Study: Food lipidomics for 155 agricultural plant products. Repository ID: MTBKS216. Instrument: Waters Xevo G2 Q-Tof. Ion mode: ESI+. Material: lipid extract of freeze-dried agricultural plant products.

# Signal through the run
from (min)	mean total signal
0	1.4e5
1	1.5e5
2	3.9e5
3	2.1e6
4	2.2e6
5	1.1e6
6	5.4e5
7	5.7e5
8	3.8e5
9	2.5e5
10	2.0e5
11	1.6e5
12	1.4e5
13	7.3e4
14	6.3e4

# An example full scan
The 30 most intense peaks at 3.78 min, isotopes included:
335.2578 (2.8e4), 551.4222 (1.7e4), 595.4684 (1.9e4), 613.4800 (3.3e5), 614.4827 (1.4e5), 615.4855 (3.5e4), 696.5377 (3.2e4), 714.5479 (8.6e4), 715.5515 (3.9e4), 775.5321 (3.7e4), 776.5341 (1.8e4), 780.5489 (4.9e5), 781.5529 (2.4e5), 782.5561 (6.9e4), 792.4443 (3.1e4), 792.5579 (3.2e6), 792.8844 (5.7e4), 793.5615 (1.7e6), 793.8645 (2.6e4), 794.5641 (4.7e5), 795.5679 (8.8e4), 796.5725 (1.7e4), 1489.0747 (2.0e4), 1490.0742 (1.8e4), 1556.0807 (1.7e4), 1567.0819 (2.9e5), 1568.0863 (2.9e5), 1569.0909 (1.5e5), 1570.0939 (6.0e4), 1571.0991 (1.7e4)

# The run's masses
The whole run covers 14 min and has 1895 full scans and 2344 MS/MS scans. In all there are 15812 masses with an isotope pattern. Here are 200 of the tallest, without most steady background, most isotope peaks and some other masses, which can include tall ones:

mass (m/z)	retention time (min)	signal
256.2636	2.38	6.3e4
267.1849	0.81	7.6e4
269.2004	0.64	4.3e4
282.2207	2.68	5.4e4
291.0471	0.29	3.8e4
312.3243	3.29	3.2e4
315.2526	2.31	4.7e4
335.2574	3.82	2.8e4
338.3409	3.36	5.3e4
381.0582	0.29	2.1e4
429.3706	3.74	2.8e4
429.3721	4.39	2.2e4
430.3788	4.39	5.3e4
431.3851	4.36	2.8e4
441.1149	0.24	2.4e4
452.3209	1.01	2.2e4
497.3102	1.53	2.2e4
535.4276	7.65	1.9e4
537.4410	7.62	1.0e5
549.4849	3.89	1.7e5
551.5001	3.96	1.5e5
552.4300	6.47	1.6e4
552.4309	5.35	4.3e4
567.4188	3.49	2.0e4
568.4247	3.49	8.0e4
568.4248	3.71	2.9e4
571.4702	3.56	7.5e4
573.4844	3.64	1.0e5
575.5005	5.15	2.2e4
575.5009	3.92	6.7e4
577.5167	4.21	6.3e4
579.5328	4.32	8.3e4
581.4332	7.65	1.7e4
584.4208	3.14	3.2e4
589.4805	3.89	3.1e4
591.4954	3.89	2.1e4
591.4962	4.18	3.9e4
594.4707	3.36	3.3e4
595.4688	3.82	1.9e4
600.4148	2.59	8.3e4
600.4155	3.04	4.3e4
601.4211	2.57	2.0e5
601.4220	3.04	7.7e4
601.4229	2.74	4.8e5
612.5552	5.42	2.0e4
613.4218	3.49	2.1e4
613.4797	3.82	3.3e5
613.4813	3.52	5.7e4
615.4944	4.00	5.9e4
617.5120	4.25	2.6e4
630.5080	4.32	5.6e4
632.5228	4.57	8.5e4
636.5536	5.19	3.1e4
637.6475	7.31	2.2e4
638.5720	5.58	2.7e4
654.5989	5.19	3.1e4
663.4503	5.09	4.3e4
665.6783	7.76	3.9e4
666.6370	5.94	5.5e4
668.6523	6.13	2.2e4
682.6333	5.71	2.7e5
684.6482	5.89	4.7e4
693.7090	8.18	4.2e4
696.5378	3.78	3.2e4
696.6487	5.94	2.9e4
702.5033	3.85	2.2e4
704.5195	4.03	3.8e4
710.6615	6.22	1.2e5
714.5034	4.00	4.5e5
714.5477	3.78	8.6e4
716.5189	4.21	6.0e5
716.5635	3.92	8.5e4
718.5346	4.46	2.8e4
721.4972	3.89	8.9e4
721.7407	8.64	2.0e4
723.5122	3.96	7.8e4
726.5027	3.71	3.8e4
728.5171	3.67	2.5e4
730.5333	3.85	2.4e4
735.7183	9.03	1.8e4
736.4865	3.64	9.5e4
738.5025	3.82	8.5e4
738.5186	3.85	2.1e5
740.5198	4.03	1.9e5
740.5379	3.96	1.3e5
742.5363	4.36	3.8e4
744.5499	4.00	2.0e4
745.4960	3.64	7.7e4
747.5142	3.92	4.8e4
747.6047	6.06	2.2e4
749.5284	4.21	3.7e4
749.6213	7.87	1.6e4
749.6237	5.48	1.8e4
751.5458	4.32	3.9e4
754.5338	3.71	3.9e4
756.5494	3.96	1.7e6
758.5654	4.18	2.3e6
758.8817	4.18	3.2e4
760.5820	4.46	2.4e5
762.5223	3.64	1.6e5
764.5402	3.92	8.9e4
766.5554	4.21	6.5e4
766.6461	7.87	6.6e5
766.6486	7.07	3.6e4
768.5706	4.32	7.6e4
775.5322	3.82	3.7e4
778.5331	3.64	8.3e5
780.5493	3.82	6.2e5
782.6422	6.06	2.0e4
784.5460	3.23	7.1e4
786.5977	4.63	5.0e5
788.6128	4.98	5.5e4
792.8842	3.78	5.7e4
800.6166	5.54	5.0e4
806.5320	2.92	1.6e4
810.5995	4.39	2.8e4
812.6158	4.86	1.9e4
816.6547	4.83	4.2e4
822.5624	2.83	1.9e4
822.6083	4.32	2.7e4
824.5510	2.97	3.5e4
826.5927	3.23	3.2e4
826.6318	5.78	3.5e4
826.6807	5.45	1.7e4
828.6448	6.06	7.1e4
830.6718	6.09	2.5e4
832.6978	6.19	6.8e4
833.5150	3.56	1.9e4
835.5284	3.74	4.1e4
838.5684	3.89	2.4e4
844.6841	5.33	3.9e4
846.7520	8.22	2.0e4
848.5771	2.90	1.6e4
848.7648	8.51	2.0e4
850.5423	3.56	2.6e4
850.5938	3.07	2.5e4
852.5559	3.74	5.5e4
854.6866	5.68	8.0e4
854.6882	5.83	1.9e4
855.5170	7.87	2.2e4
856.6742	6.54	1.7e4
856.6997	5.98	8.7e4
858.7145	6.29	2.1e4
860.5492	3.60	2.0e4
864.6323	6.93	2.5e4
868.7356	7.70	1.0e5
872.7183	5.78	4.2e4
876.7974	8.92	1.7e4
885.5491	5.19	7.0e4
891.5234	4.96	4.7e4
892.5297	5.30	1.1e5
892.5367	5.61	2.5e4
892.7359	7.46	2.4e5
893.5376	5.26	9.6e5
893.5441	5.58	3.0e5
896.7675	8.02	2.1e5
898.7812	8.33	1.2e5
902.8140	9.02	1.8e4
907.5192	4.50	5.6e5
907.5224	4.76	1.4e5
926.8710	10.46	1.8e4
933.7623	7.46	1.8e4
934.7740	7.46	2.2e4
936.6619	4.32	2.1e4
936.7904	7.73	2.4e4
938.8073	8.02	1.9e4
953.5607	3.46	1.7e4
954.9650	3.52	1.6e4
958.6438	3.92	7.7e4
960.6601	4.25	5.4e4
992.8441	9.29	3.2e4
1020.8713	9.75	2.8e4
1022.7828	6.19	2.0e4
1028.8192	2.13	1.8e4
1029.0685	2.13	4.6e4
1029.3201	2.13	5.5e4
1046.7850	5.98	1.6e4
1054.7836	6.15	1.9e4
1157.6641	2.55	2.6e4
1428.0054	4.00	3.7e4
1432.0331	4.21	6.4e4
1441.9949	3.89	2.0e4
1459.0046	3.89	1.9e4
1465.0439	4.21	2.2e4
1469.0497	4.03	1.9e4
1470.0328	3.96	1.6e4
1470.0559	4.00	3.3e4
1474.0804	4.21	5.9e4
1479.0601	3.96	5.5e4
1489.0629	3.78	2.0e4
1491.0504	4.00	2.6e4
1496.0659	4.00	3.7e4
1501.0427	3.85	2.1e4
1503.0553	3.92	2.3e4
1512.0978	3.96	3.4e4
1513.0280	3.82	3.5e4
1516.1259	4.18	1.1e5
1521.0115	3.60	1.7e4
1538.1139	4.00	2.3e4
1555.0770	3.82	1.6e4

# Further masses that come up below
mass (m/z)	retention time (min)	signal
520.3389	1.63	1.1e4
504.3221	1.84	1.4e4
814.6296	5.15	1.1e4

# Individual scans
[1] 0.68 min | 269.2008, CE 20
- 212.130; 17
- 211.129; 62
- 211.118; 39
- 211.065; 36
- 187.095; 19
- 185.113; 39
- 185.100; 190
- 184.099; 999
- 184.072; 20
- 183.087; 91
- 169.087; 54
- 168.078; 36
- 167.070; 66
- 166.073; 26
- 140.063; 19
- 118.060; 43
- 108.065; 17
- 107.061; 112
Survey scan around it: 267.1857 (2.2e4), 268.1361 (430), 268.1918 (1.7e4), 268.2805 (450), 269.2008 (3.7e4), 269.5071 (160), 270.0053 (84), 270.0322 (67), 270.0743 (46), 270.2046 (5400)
C18H24N2, seen as [M+H]+; assigned to 6PPD, CC(C)CC(C)Nc1ccc(Nc2ccccc2)cc1. Class: Organonitrogen compounds.
Structure candidates for C18H24N2 [M+H]+, most likely first:
- 6PPD, CC(C)CC(C)Nc1ccc(Nc2ccccc2)cc1: 99%
- other: 1%
Peak assignments:
- 107.061: C6H7N2+
- 184.099: C12H12N2+•

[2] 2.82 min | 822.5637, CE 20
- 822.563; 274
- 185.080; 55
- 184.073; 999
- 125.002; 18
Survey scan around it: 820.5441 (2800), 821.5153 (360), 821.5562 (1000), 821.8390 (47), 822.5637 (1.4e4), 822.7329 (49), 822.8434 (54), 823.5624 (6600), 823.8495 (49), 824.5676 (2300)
Probably PC 38:6;O, C46H80NO9P, as [M+H]+.
Peak assignments:
- 184.073: C5H15NO4P+
- 185.080: C9H13O4+
- 822.563: C46H81NO9P+ precursor

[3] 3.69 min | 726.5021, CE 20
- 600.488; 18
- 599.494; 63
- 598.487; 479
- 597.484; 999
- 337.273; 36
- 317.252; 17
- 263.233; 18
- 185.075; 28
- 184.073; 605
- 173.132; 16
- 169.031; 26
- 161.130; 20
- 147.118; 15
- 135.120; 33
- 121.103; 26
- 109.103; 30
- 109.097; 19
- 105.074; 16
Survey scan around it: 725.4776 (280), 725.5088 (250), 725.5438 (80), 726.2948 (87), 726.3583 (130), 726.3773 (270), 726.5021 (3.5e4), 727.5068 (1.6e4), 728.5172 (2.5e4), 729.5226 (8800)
phosphatidylcholine; PC 32:4; C40H72NO8P; [M+H]+.
Peak assignments:
- 184.073: C5H15NO4P+

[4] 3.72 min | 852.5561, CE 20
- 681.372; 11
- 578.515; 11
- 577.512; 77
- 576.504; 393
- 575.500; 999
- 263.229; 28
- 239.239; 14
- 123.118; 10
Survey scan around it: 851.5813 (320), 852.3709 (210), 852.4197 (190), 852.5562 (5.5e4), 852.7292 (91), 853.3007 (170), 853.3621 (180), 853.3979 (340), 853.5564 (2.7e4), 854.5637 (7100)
Level 3: PI 34:2 | C43H79O13P | [M+NH4]+. Sum composition; the individual chains are not resolved.
Peak assignments:
- 575.500: C37H67O4+

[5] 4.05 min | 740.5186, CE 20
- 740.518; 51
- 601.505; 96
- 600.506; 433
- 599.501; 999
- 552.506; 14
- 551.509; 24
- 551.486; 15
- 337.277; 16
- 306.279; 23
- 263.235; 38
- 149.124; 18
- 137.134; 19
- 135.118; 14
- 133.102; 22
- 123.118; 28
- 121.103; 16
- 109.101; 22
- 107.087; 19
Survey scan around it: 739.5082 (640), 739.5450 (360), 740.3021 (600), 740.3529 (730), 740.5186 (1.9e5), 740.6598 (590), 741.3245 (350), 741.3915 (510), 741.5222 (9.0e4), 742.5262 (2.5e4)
Fragments are those of a phosphatidylethanolamine. Mass fits PE 36:4, C41H74NO8P, as [M+H]+.
Peak assignments:
- 599.501: C39H67O4+
- 740.518: C41H75NO8P+ precursor

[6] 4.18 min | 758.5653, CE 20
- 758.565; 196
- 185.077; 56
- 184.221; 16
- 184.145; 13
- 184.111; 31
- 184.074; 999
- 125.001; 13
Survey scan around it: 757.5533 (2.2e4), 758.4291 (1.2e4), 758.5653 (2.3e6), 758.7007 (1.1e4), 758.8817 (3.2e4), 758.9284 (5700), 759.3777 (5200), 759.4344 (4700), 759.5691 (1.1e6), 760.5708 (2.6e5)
PC 34:2, C42H80NO8P, [M+H]+; phosphatidylcholine by its class-specific fragments.
Peak assignments:
- 184.074: C5H15NO4P+
- 758.565: C42H81NO8P+ precursor

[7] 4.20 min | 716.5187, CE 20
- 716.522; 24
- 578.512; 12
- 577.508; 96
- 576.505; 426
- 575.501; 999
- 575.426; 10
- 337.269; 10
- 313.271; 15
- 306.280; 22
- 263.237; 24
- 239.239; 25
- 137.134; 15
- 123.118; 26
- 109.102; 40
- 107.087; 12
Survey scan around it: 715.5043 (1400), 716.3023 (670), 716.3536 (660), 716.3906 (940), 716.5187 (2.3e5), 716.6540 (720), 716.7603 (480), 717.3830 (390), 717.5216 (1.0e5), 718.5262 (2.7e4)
phosphatidylethanolamine; PE 34:2; C39H74NO8P; [M+H]+.
Peak assignments:
- 109.102: C8H13+
- 575.501: C37H67O4+
- 716.522: C39H75NO8P+ precursor

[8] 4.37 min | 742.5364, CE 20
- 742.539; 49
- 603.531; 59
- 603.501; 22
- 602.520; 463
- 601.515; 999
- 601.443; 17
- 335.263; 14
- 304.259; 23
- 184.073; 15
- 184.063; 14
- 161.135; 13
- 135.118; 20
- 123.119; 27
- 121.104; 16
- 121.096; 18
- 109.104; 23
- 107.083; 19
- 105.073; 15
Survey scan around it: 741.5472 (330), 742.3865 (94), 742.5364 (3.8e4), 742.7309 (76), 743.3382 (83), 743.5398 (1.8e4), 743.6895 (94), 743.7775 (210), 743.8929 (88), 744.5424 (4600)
Lipid: PE 36:3 (C41H76NO8P, [M+H]+).
Peak assignments:
- 601.515: C39H69O4+
- 742.539: C41H77NO8P+ precursor

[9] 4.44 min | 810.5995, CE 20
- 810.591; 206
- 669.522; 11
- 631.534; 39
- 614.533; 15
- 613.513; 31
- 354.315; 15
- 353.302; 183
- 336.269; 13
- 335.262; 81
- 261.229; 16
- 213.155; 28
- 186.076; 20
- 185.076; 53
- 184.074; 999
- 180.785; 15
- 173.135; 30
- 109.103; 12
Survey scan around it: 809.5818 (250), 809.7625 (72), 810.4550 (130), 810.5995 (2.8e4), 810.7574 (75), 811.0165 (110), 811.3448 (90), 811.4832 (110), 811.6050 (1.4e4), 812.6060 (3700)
Fragments are those of a phosphatidylcholine. Mass fits PC 38:4, C46H84NO8P, as [M+H]+.
Peak assignments:
- 184.074: C5H15NO4P+

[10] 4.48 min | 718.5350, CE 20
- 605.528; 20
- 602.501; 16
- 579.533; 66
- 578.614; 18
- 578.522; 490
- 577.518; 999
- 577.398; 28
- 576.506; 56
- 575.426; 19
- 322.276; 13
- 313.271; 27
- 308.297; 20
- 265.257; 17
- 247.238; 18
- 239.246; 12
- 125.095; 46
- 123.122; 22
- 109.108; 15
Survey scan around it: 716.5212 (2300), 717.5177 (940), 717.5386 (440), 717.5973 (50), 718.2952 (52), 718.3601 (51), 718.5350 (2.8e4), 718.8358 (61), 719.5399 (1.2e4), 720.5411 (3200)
Level 3: PE 34:1 | C39H76NO8P | [M+H]+.
Peak assignments:
- 577.518: C37H69O4+
- 579.533: C37H71O4+

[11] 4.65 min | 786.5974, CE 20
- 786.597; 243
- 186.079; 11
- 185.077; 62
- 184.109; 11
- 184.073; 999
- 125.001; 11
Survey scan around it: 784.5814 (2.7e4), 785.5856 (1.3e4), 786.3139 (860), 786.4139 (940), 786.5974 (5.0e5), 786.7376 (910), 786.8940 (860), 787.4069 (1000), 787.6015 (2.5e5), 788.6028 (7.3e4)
Lipid: PC 36:2 (C44H84NO8P, [M+H]+).
Peak assignments:
- 184.073: C5H15NO4P+
- 786.597: C44H85NO8P+ precursor

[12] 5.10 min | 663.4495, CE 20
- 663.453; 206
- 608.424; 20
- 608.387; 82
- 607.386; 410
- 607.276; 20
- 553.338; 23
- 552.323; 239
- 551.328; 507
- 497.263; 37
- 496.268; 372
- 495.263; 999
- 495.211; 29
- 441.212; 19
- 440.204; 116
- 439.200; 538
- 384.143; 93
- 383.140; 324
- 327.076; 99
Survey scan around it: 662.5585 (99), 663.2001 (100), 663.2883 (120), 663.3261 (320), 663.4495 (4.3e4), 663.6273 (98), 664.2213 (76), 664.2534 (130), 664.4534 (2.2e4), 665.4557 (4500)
C42H63O4P, seen as [M+H]+. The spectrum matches Tris(2,4-di-tert-butylphenyl)phosphate, CC(C)(C)c1ccc(OP(=O)(Oc2ccc(C(C)(C)C)cc2C(C)(C)C)Oc2ccc(C(C)(C)C)cc2C(C)(C)C)c(C(C)(C)C)c1 (MSI level 2). Class: Organic acids and derivatives / Organic phosphoric acids and derivatives.
Peak assignments:
- 327.076: C18H16O4P+
- 383.140: C22H24O4P+
- 495.263: C30H40O4P+
- 551.328: C34H48O4P+
- 663.453: C42H64O4P+ precursor

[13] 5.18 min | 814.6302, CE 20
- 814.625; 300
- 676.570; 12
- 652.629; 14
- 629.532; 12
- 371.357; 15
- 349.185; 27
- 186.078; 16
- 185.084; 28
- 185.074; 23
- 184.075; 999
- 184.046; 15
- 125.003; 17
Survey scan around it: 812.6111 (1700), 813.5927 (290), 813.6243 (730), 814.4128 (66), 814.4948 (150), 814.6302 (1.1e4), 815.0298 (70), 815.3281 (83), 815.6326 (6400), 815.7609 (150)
Fragments are those of a phosphatidylcholine. Mass fits PC 38:2, C46H88NO8P, as [M+H]+. Only the total of carbons and double bonds is known.
Peak assignments:
- 184.075: C12H10NO+
- 814.625: C46H89NO8P+ precursor

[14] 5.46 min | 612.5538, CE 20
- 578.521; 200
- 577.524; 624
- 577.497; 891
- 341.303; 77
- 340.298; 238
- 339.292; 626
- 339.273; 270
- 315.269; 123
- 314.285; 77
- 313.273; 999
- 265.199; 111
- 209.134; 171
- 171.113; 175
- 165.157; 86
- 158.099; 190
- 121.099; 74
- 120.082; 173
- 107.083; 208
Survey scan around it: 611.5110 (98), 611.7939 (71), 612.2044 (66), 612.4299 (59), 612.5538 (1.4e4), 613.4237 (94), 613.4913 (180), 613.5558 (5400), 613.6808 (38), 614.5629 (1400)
[M+NH4]+ of DG 16:0_18:1, C37H70O5 (rule-based lipid annotation).
Peak assignments:
- 120.082: C8H10N+
- 209.134: C16H17+
- 313.273: C19H37O3+
- 314.285: C22H36N+
- 315.269: C22H35O+
- 339.292: C21H39O3+

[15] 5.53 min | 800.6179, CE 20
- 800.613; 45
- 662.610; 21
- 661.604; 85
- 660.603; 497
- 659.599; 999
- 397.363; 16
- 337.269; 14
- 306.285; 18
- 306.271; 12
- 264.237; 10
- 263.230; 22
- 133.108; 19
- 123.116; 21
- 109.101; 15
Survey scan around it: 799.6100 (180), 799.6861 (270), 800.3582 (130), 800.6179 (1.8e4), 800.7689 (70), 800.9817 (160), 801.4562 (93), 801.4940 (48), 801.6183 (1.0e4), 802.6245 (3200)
Lipid PE 40:2 (C45H86NO8P, [M+H]+); chains and positions are not fixed.
Peak assignments:
- 659.599: C43H79O4+
- 800.613: C45H87NO8P+ precursor

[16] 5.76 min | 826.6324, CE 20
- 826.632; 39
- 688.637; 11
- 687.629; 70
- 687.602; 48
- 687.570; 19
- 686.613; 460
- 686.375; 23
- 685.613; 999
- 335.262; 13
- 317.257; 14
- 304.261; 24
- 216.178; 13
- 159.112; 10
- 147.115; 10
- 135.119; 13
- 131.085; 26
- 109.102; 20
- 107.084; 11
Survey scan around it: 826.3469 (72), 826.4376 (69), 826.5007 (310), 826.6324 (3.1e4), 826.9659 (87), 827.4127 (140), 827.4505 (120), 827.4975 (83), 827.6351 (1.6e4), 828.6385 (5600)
PE 42:3, C47H88NO8P, [M+H]+; phosphatidylethanolamine by its class-specific fragments.
Peak assignments:
- 685.613: C45H81O4+
- 687.602: C41H84O5P+
- 687.629: C45H83O4+
- 826.632: C47H89NO8P+ precursor

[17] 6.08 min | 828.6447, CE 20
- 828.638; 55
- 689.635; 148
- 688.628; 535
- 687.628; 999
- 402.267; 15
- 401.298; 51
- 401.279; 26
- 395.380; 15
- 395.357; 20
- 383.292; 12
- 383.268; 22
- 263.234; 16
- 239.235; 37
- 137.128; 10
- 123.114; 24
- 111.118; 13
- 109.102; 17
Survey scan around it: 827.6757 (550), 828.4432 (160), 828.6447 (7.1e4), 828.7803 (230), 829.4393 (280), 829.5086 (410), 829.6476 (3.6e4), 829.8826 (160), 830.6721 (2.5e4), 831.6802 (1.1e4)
Fragments are those of a phosphatidylethanolamine. Mass fits PE 42:2, C47H90NO8P, as [M+H]+.
Peak assignments:
- 687.628: C45H83O4+
- 828.638: C47H91NO8P+ precursor

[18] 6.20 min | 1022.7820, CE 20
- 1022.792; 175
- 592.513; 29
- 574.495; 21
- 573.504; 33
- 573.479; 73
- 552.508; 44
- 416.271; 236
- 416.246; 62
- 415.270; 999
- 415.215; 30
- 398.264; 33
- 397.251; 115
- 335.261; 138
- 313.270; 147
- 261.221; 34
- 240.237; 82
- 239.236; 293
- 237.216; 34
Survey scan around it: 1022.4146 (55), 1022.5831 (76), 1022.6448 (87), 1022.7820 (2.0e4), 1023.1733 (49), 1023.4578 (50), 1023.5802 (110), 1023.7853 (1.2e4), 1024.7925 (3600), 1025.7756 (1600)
[M+NH4]+ of C59H104O12; a weak lead is CCC=CCC=CCC=CCCCCCCCC(=O)OCC(COC1OC(C(=O)O)C(O)C(O)C1OC(=O)CCCCCCCCCCCCCCC)OC(=O)CCCCCCCCCCCCCCC or something close to it. Class: Organooxygen compounds.
Peak assignments:
- 239.236: C16H31O+
- 335.261: C24H33N+•
- 397.251: C29H33O+
- 415.270: C22H39O7+
- 416.246: C24H34NO5+
- 416.271: C29H36O2+•
- 1022.792: C59H108NO12+ precursor

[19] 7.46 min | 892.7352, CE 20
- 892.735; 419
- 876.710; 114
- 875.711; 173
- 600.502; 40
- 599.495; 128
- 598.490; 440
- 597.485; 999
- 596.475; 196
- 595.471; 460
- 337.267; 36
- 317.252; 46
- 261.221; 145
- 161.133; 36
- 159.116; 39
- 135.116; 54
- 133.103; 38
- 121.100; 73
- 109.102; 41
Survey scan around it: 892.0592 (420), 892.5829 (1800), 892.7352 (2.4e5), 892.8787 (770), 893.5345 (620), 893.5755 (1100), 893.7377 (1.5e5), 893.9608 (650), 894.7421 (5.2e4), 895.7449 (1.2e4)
Lipid: TG 54:8 (C57H94O6, [M+NH4]+).
Peak assignments:
- 109.102: C8H13+
- 135.116: C10H15+
- 261.221: C18H29O+
- 595.471: C39H63O4+
- 597.485: C39H65O4+
- 600.502: C38H66NO4+
- 875.711: C57H95O6+ loss of NH3
- 876.710: C56H94NO6+ loss of CH4
- 892.735: C57H98NO6+ precursor

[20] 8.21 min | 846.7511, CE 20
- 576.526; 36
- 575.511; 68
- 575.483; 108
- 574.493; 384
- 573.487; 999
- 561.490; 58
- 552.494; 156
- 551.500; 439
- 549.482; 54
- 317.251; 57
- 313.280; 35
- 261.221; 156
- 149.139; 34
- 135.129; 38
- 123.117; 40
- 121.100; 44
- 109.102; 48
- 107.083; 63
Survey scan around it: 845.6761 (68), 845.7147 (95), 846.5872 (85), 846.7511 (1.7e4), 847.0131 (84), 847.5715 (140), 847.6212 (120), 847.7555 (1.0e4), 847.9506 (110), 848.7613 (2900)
[M+NH4]+ of TG 50:3, C53H96O6 (rule-based lipid annotation).
Peak assignments:
- 109.102: C8H13+
- 121.100: C9H13+
- 123.117: C9H15+
- 261.221: C18H29O+
- 551.500: C35H67O4+
- 561.490: C36H65O4+
- 573.487: C37H65O4+

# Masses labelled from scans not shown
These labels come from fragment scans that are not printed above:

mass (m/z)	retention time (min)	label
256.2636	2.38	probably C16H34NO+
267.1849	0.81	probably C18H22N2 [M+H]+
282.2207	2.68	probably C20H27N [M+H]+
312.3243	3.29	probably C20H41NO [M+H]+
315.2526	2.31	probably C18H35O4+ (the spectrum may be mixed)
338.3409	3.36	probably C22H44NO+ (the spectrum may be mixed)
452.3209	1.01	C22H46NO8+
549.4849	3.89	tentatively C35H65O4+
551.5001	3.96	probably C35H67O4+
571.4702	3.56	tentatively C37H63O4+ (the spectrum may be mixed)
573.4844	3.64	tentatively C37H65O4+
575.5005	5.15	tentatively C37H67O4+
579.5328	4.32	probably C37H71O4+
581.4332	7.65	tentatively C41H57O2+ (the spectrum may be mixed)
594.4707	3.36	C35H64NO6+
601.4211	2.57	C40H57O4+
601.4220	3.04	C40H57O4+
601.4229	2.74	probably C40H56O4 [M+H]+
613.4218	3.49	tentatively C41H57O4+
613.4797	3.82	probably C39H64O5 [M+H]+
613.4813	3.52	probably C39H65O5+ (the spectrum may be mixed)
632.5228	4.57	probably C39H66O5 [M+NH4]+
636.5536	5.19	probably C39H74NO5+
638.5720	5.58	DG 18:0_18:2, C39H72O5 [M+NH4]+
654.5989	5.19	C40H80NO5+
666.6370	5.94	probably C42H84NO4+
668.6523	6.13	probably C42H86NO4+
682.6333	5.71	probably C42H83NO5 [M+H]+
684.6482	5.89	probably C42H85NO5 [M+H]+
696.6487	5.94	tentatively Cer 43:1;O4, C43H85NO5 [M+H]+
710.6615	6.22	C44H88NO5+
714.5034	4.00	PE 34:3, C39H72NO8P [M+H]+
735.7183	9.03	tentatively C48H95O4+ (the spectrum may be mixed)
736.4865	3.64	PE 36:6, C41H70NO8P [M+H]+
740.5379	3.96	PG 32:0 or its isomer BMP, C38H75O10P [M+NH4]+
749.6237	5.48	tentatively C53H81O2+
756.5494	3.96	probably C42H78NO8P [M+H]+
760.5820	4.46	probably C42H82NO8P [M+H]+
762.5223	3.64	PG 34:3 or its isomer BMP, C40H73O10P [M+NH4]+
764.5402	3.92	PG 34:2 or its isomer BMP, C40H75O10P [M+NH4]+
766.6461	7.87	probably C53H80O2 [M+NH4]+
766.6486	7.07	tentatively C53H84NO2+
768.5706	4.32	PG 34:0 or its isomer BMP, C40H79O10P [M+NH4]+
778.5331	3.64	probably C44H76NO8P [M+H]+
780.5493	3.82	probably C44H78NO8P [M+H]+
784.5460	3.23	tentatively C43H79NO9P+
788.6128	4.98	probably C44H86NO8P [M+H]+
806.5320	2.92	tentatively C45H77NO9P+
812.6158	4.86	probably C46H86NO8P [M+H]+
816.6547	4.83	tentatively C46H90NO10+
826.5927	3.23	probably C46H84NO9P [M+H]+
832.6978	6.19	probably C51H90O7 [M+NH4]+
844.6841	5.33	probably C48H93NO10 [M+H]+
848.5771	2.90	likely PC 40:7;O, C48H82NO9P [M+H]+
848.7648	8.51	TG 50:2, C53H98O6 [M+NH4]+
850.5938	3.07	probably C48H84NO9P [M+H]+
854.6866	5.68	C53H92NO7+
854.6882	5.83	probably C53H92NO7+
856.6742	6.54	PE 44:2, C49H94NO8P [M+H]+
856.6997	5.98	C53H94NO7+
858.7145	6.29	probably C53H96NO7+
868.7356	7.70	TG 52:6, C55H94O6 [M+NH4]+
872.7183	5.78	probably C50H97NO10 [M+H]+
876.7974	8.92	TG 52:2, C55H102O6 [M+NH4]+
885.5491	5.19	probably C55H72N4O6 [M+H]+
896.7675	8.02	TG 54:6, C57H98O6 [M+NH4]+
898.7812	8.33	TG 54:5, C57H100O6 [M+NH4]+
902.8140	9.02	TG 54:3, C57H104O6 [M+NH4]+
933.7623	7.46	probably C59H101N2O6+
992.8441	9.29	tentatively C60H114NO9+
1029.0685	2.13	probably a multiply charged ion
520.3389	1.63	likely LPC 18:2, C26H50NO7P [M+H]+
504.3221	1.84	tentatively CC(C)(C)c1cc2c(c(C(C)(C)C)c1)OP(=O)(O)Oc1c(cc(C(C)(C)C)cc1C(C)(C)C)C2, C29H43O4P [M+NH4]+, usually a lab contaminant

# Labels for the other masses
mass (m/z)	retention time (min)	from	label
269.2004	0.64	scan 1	6PPD, C18H24N2 [M+H]+, usually a lab contaminant
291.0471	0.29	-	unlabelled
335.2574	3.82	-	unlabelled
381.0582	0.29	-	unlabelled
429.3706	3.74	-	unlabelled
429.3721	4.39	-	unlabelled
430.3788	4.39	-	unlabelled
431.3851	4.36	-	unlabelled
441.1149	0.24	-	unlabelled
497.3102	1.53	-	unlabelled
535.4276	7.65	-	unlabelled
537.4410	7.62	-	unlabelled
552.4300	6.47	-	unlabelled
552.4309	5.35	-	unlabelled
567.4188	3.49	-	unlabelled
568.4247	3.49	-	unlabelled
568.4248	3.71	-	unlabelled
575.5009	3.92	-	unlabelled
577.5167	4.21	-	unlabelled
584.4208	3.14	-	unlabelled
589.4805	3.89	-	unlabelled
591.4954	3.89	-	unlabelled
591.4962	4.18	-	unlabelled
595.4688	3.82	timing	probably [M+H-H2O]+ of the molecule that gives 613.4797 (C39H64O5)
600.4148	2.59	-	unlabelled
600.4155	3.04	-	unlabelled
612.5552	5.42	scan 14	DG 16:0_18:1, C37H70O5 [M+NH4]+
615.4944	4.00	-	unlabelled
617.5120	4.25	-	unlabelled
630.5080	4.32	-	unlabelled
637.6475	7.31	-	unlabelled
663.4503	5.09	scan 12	putatively Tris(2,4-di-tert-butylphenyl)phosphate, C42H63O4P [M+H]+, usually a lab contaminant
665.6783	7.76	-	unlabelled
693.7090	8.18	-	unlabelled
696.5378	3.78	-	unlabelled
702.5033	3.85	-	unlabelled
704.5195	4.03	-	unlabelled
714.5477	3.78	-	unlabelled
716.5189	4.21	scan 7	PE 34:2, C39H74NO8P [M+H]+
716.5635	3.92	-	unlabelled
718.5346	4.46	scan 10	PE 34:1, C39H76NO8P [M+H]+
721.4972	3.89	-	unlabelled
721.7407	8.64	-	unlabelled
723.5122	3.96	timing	probably [M+H]+ of the molecule that gives 740.5379 (PG 32:0 or its isomer BMP)
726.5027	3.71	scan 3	PC 32:4, C40H72NO8P [M+H]+
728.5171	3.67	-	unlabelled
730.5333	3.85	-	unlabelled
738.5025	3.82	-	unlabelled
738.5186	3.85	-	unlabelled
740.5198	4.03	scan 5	PE 36:4, C41H74NO8P [M+H]+
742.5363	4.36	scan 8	PE 36:3, C41H76NO8P [M+H]+
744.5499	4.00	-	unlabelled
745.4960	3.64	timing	probably [M+H]+ of the molecule that gives 762.5223 (PG 34:3 or its isomer BMP)
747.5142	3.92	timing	probably [M+H]+ of the molecule that gives 764.5402 (PG 34:2 or its isomer BMP)
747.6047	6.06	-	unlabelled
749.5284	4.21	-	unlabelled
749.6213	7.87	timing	probably [M+H]+ of the molecule that gives 766.6461 (C53H80O2)
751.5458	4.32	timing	probably [M+H]+ of the molecule that gives 768.5706 (PG 34:0 or its isomer BMP)
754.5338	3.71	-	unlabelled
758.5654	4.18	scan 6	PC 34:2, C42H80NO8P [M+H]+
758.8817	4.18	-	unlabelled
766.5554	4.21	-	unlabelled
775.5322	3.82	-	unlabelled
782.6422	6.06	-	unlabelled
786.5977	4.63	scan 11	PC 36:2, C44H84NO8P [M+H]+
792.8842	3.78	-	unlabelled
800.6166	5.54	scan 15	PE 40:2, C45H86NO8P [M+H]+
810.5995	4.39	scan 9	PC 38:4, C46H84NO8P [M+H]+
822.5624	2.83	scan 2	likely PC 38:6;O, C46H80NO9P [M+H]+
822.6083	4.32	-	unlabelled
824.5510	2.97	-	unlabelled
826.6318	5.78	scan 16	PE 42:3, C47H88NO8P [M+H]+
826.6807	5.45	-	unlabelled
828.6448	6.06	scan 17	PE 42:2, C47H90NO8P [M+H]+
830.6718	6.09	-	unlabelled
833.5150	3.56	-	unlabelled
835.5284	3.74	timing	probably [M+H]+ of the molecule that gives 852.5559 (PI 34:2)
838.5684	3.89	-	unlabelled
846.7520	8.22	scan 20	TG 50:3, C53H96O6 [M+NH4]+
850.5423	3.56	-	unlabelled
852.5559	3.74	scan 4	PI 34:2, C43H79O13P [M+NH4]+
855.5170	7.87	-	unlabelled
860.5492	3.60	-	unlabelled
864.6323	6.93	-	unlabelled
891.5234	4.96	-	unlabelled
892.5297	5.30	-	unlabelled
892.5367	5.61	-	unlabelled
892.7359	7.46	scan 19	TG 54:8, C57H94O6 [M+NH4]+
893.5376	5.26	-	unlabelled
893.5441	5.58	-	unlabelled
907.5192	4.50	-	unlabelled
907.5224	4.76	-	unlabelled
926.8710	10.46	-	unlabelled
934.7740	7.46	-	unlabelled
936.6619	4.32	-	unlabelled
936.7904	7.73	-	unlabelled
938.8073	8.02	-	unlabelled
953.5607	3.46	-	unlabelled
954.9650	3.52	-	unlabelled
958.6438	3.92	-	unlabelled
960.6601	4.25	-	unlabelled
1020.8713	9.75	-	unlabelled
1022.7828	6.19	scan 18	tentatively CCC=CCC=CCC=CCCCCCCCC(=O)OCC(COC1OC(C(=O)O)C(O)C(O)C1OC(=O)CCCCCCCCCCCCCCC)OC(=O)CCCCCCCCCCCCCCC or an isomer, C59H104O12 [M+NH4]+
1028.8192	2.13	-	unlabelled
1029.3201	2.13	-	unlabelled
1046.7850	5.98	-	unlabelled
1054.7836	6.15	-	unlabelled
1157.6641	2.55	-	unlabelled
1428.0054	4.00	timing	probably [2M+H]+ of the molecule that gives 714.5034 (PE 34:3)
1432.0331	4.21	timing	probably [2M+H]+ of the molecule that gives 716.5189 (PE 34:2)
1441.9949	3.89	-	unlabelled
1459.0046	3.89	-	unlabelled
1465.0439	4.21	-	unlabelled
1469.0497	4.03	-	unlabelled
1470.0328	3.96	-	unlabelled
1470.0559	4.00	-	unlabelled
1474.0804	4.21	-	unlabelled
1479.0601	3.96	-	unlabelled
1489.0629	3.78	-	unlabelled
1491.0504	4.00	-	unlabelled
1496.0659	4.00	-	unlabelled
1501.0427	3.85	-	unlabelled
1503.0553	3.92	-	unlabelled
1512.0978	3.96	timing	probably [2M+H]+ of the molecule that gives 756.5494 (C42H78NO8P)
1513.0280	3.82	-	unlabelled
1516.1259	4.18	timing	probably [2M+H]+ of the molecule that gives 758.5654 (PC 34:2)
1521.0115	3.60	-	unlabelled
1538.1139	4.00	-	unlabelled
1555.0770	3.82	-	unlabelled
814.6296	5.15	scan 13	PC 38:2, C46H88NO8P [M+H]+

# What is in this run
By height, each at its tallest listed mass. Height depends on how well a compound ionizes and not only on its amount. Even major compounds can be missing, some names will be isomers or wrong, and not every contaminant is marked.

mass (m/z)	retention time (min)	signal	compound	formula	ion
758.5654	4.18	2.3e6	PC 34:2	C42H80NO8P	[M+H]+
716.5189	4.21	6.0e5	PE 34:2	C39H74NO8P	[M+H]+
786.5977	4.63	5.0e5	PC 36:2	C44H84NO8P	[M+H]+
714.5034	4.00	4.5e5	PE 34:3	C39H72NO8P	[M+H]+
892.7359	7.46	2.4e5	TG 54:8	C57H94O6	[M+NH4]+
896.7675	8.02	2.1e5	TG 54:6	C57H98O6	[M+NH4]+
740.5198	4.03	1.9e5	PE 36:4	C41H74NO8P	[M+H]+
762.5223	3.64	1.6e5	PG 34:3 or its isomer BMP	C40H73O10P	[M+NH4]+
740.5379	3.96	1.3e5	PG 32:0 or its isomer BMP	C38H75O10P	[M+NH4]+
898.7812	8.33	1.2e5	TG 54:5	C57H100O6	[M+NH4]+
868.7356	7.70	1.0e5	TG 52:6	C55H94O6	[M+NH4]+
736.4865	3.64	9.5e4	PE 36:6	C41H70NO8P	[M+H]+
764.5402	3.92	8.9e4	PG 34:2 or its isomer BMP	C40H75O10P	[M+NH4]+
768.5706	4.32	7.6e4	PG 34:0 or its isomer BMP	C40H79O10P	[M+NH4]+
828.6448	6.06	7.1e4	PE 42:2	C47H90NO8P	[M+H]+
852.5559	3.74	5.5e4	PI 34:2	C43H79O13P	[M+NH4]+
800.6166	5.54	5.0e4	PE 40:2	C45H86NO8P	[M+H]+
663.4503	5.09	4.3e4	putatively Tris(2,4-di-tert-butylphenyl)phosphate, usually a lab contaminant	C42H63O4P	[M+H]+
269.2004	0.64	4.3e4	6PPD, usually a lab contaminant	C18H24N2	[M+H]+
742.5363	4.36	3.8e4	PE 36:3	C41H76NO8P	[M+H]+
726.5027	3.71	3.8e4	PC 32:4	C40H72NO8P	[M+H]+
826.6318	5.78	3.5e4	PE 42:3	C47H88NO8P	[M+H]+
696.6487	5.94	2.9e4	tentatively Cer 43:1;O4	C43H85NO5	[M+H]+
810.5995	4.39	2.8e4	PC 38:4	C46H84NO8P	[M+H]+
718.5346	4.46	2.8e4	PE 34:1	C39H76NO8P	[M+H]+
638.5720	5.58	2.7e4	DG 18:0_18:2	C39H72O5	[M+NH4]+
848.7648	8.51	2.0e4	TG 50:2	C53H98O6	[M+NH4]+
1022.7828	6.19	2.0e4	tentatively CCC=CCC=CCC=CCCCCCCCC(=O)OCC(COC1OC(C(=O)O)C(O)C(O)C1OC(=O)CCCCCCCCCCCCCCC)OC(=O)CCCCCCCCCCCCCCC or an isomer	C59H104O12	[M+NH4]+
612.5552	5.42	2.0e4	DG 16:0_18:1	C37H70O5	[M+NH4]+
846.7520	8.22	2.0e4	TG 50:3	C53H96O6	[M+NH4]+
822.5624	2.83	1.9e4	likely PC 38:6;O	C46H80NO9P	[M+H]+
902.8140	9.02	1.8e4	TG 54:3	C57H104O6	[M+NH4]+
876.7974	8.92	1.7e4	TG 52:2	C55H102O6	[M+NH4]+
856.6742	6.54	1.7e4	PE 44:2	C49H94NO8P	[M+H]+
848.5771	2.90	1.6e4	likely PC 40:7;O	C48H82NO9P	[M+H]+
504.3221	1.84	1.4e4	tentatively CC(C)(C)c1cc2c(c(C(C)(C)C)c1)OP(=O)(O)Oc1c(cc(C(C)(C)C)cc1C(C)(C)C)C2, usually a lab contaminant	C29H43O4P	[M+NH4]+
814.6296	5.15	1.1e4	PC 38:2	C46H88NO8P	[M+H]+
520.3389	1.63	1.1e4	likely LPC 18:2	C26H50NO7P	[M+H]+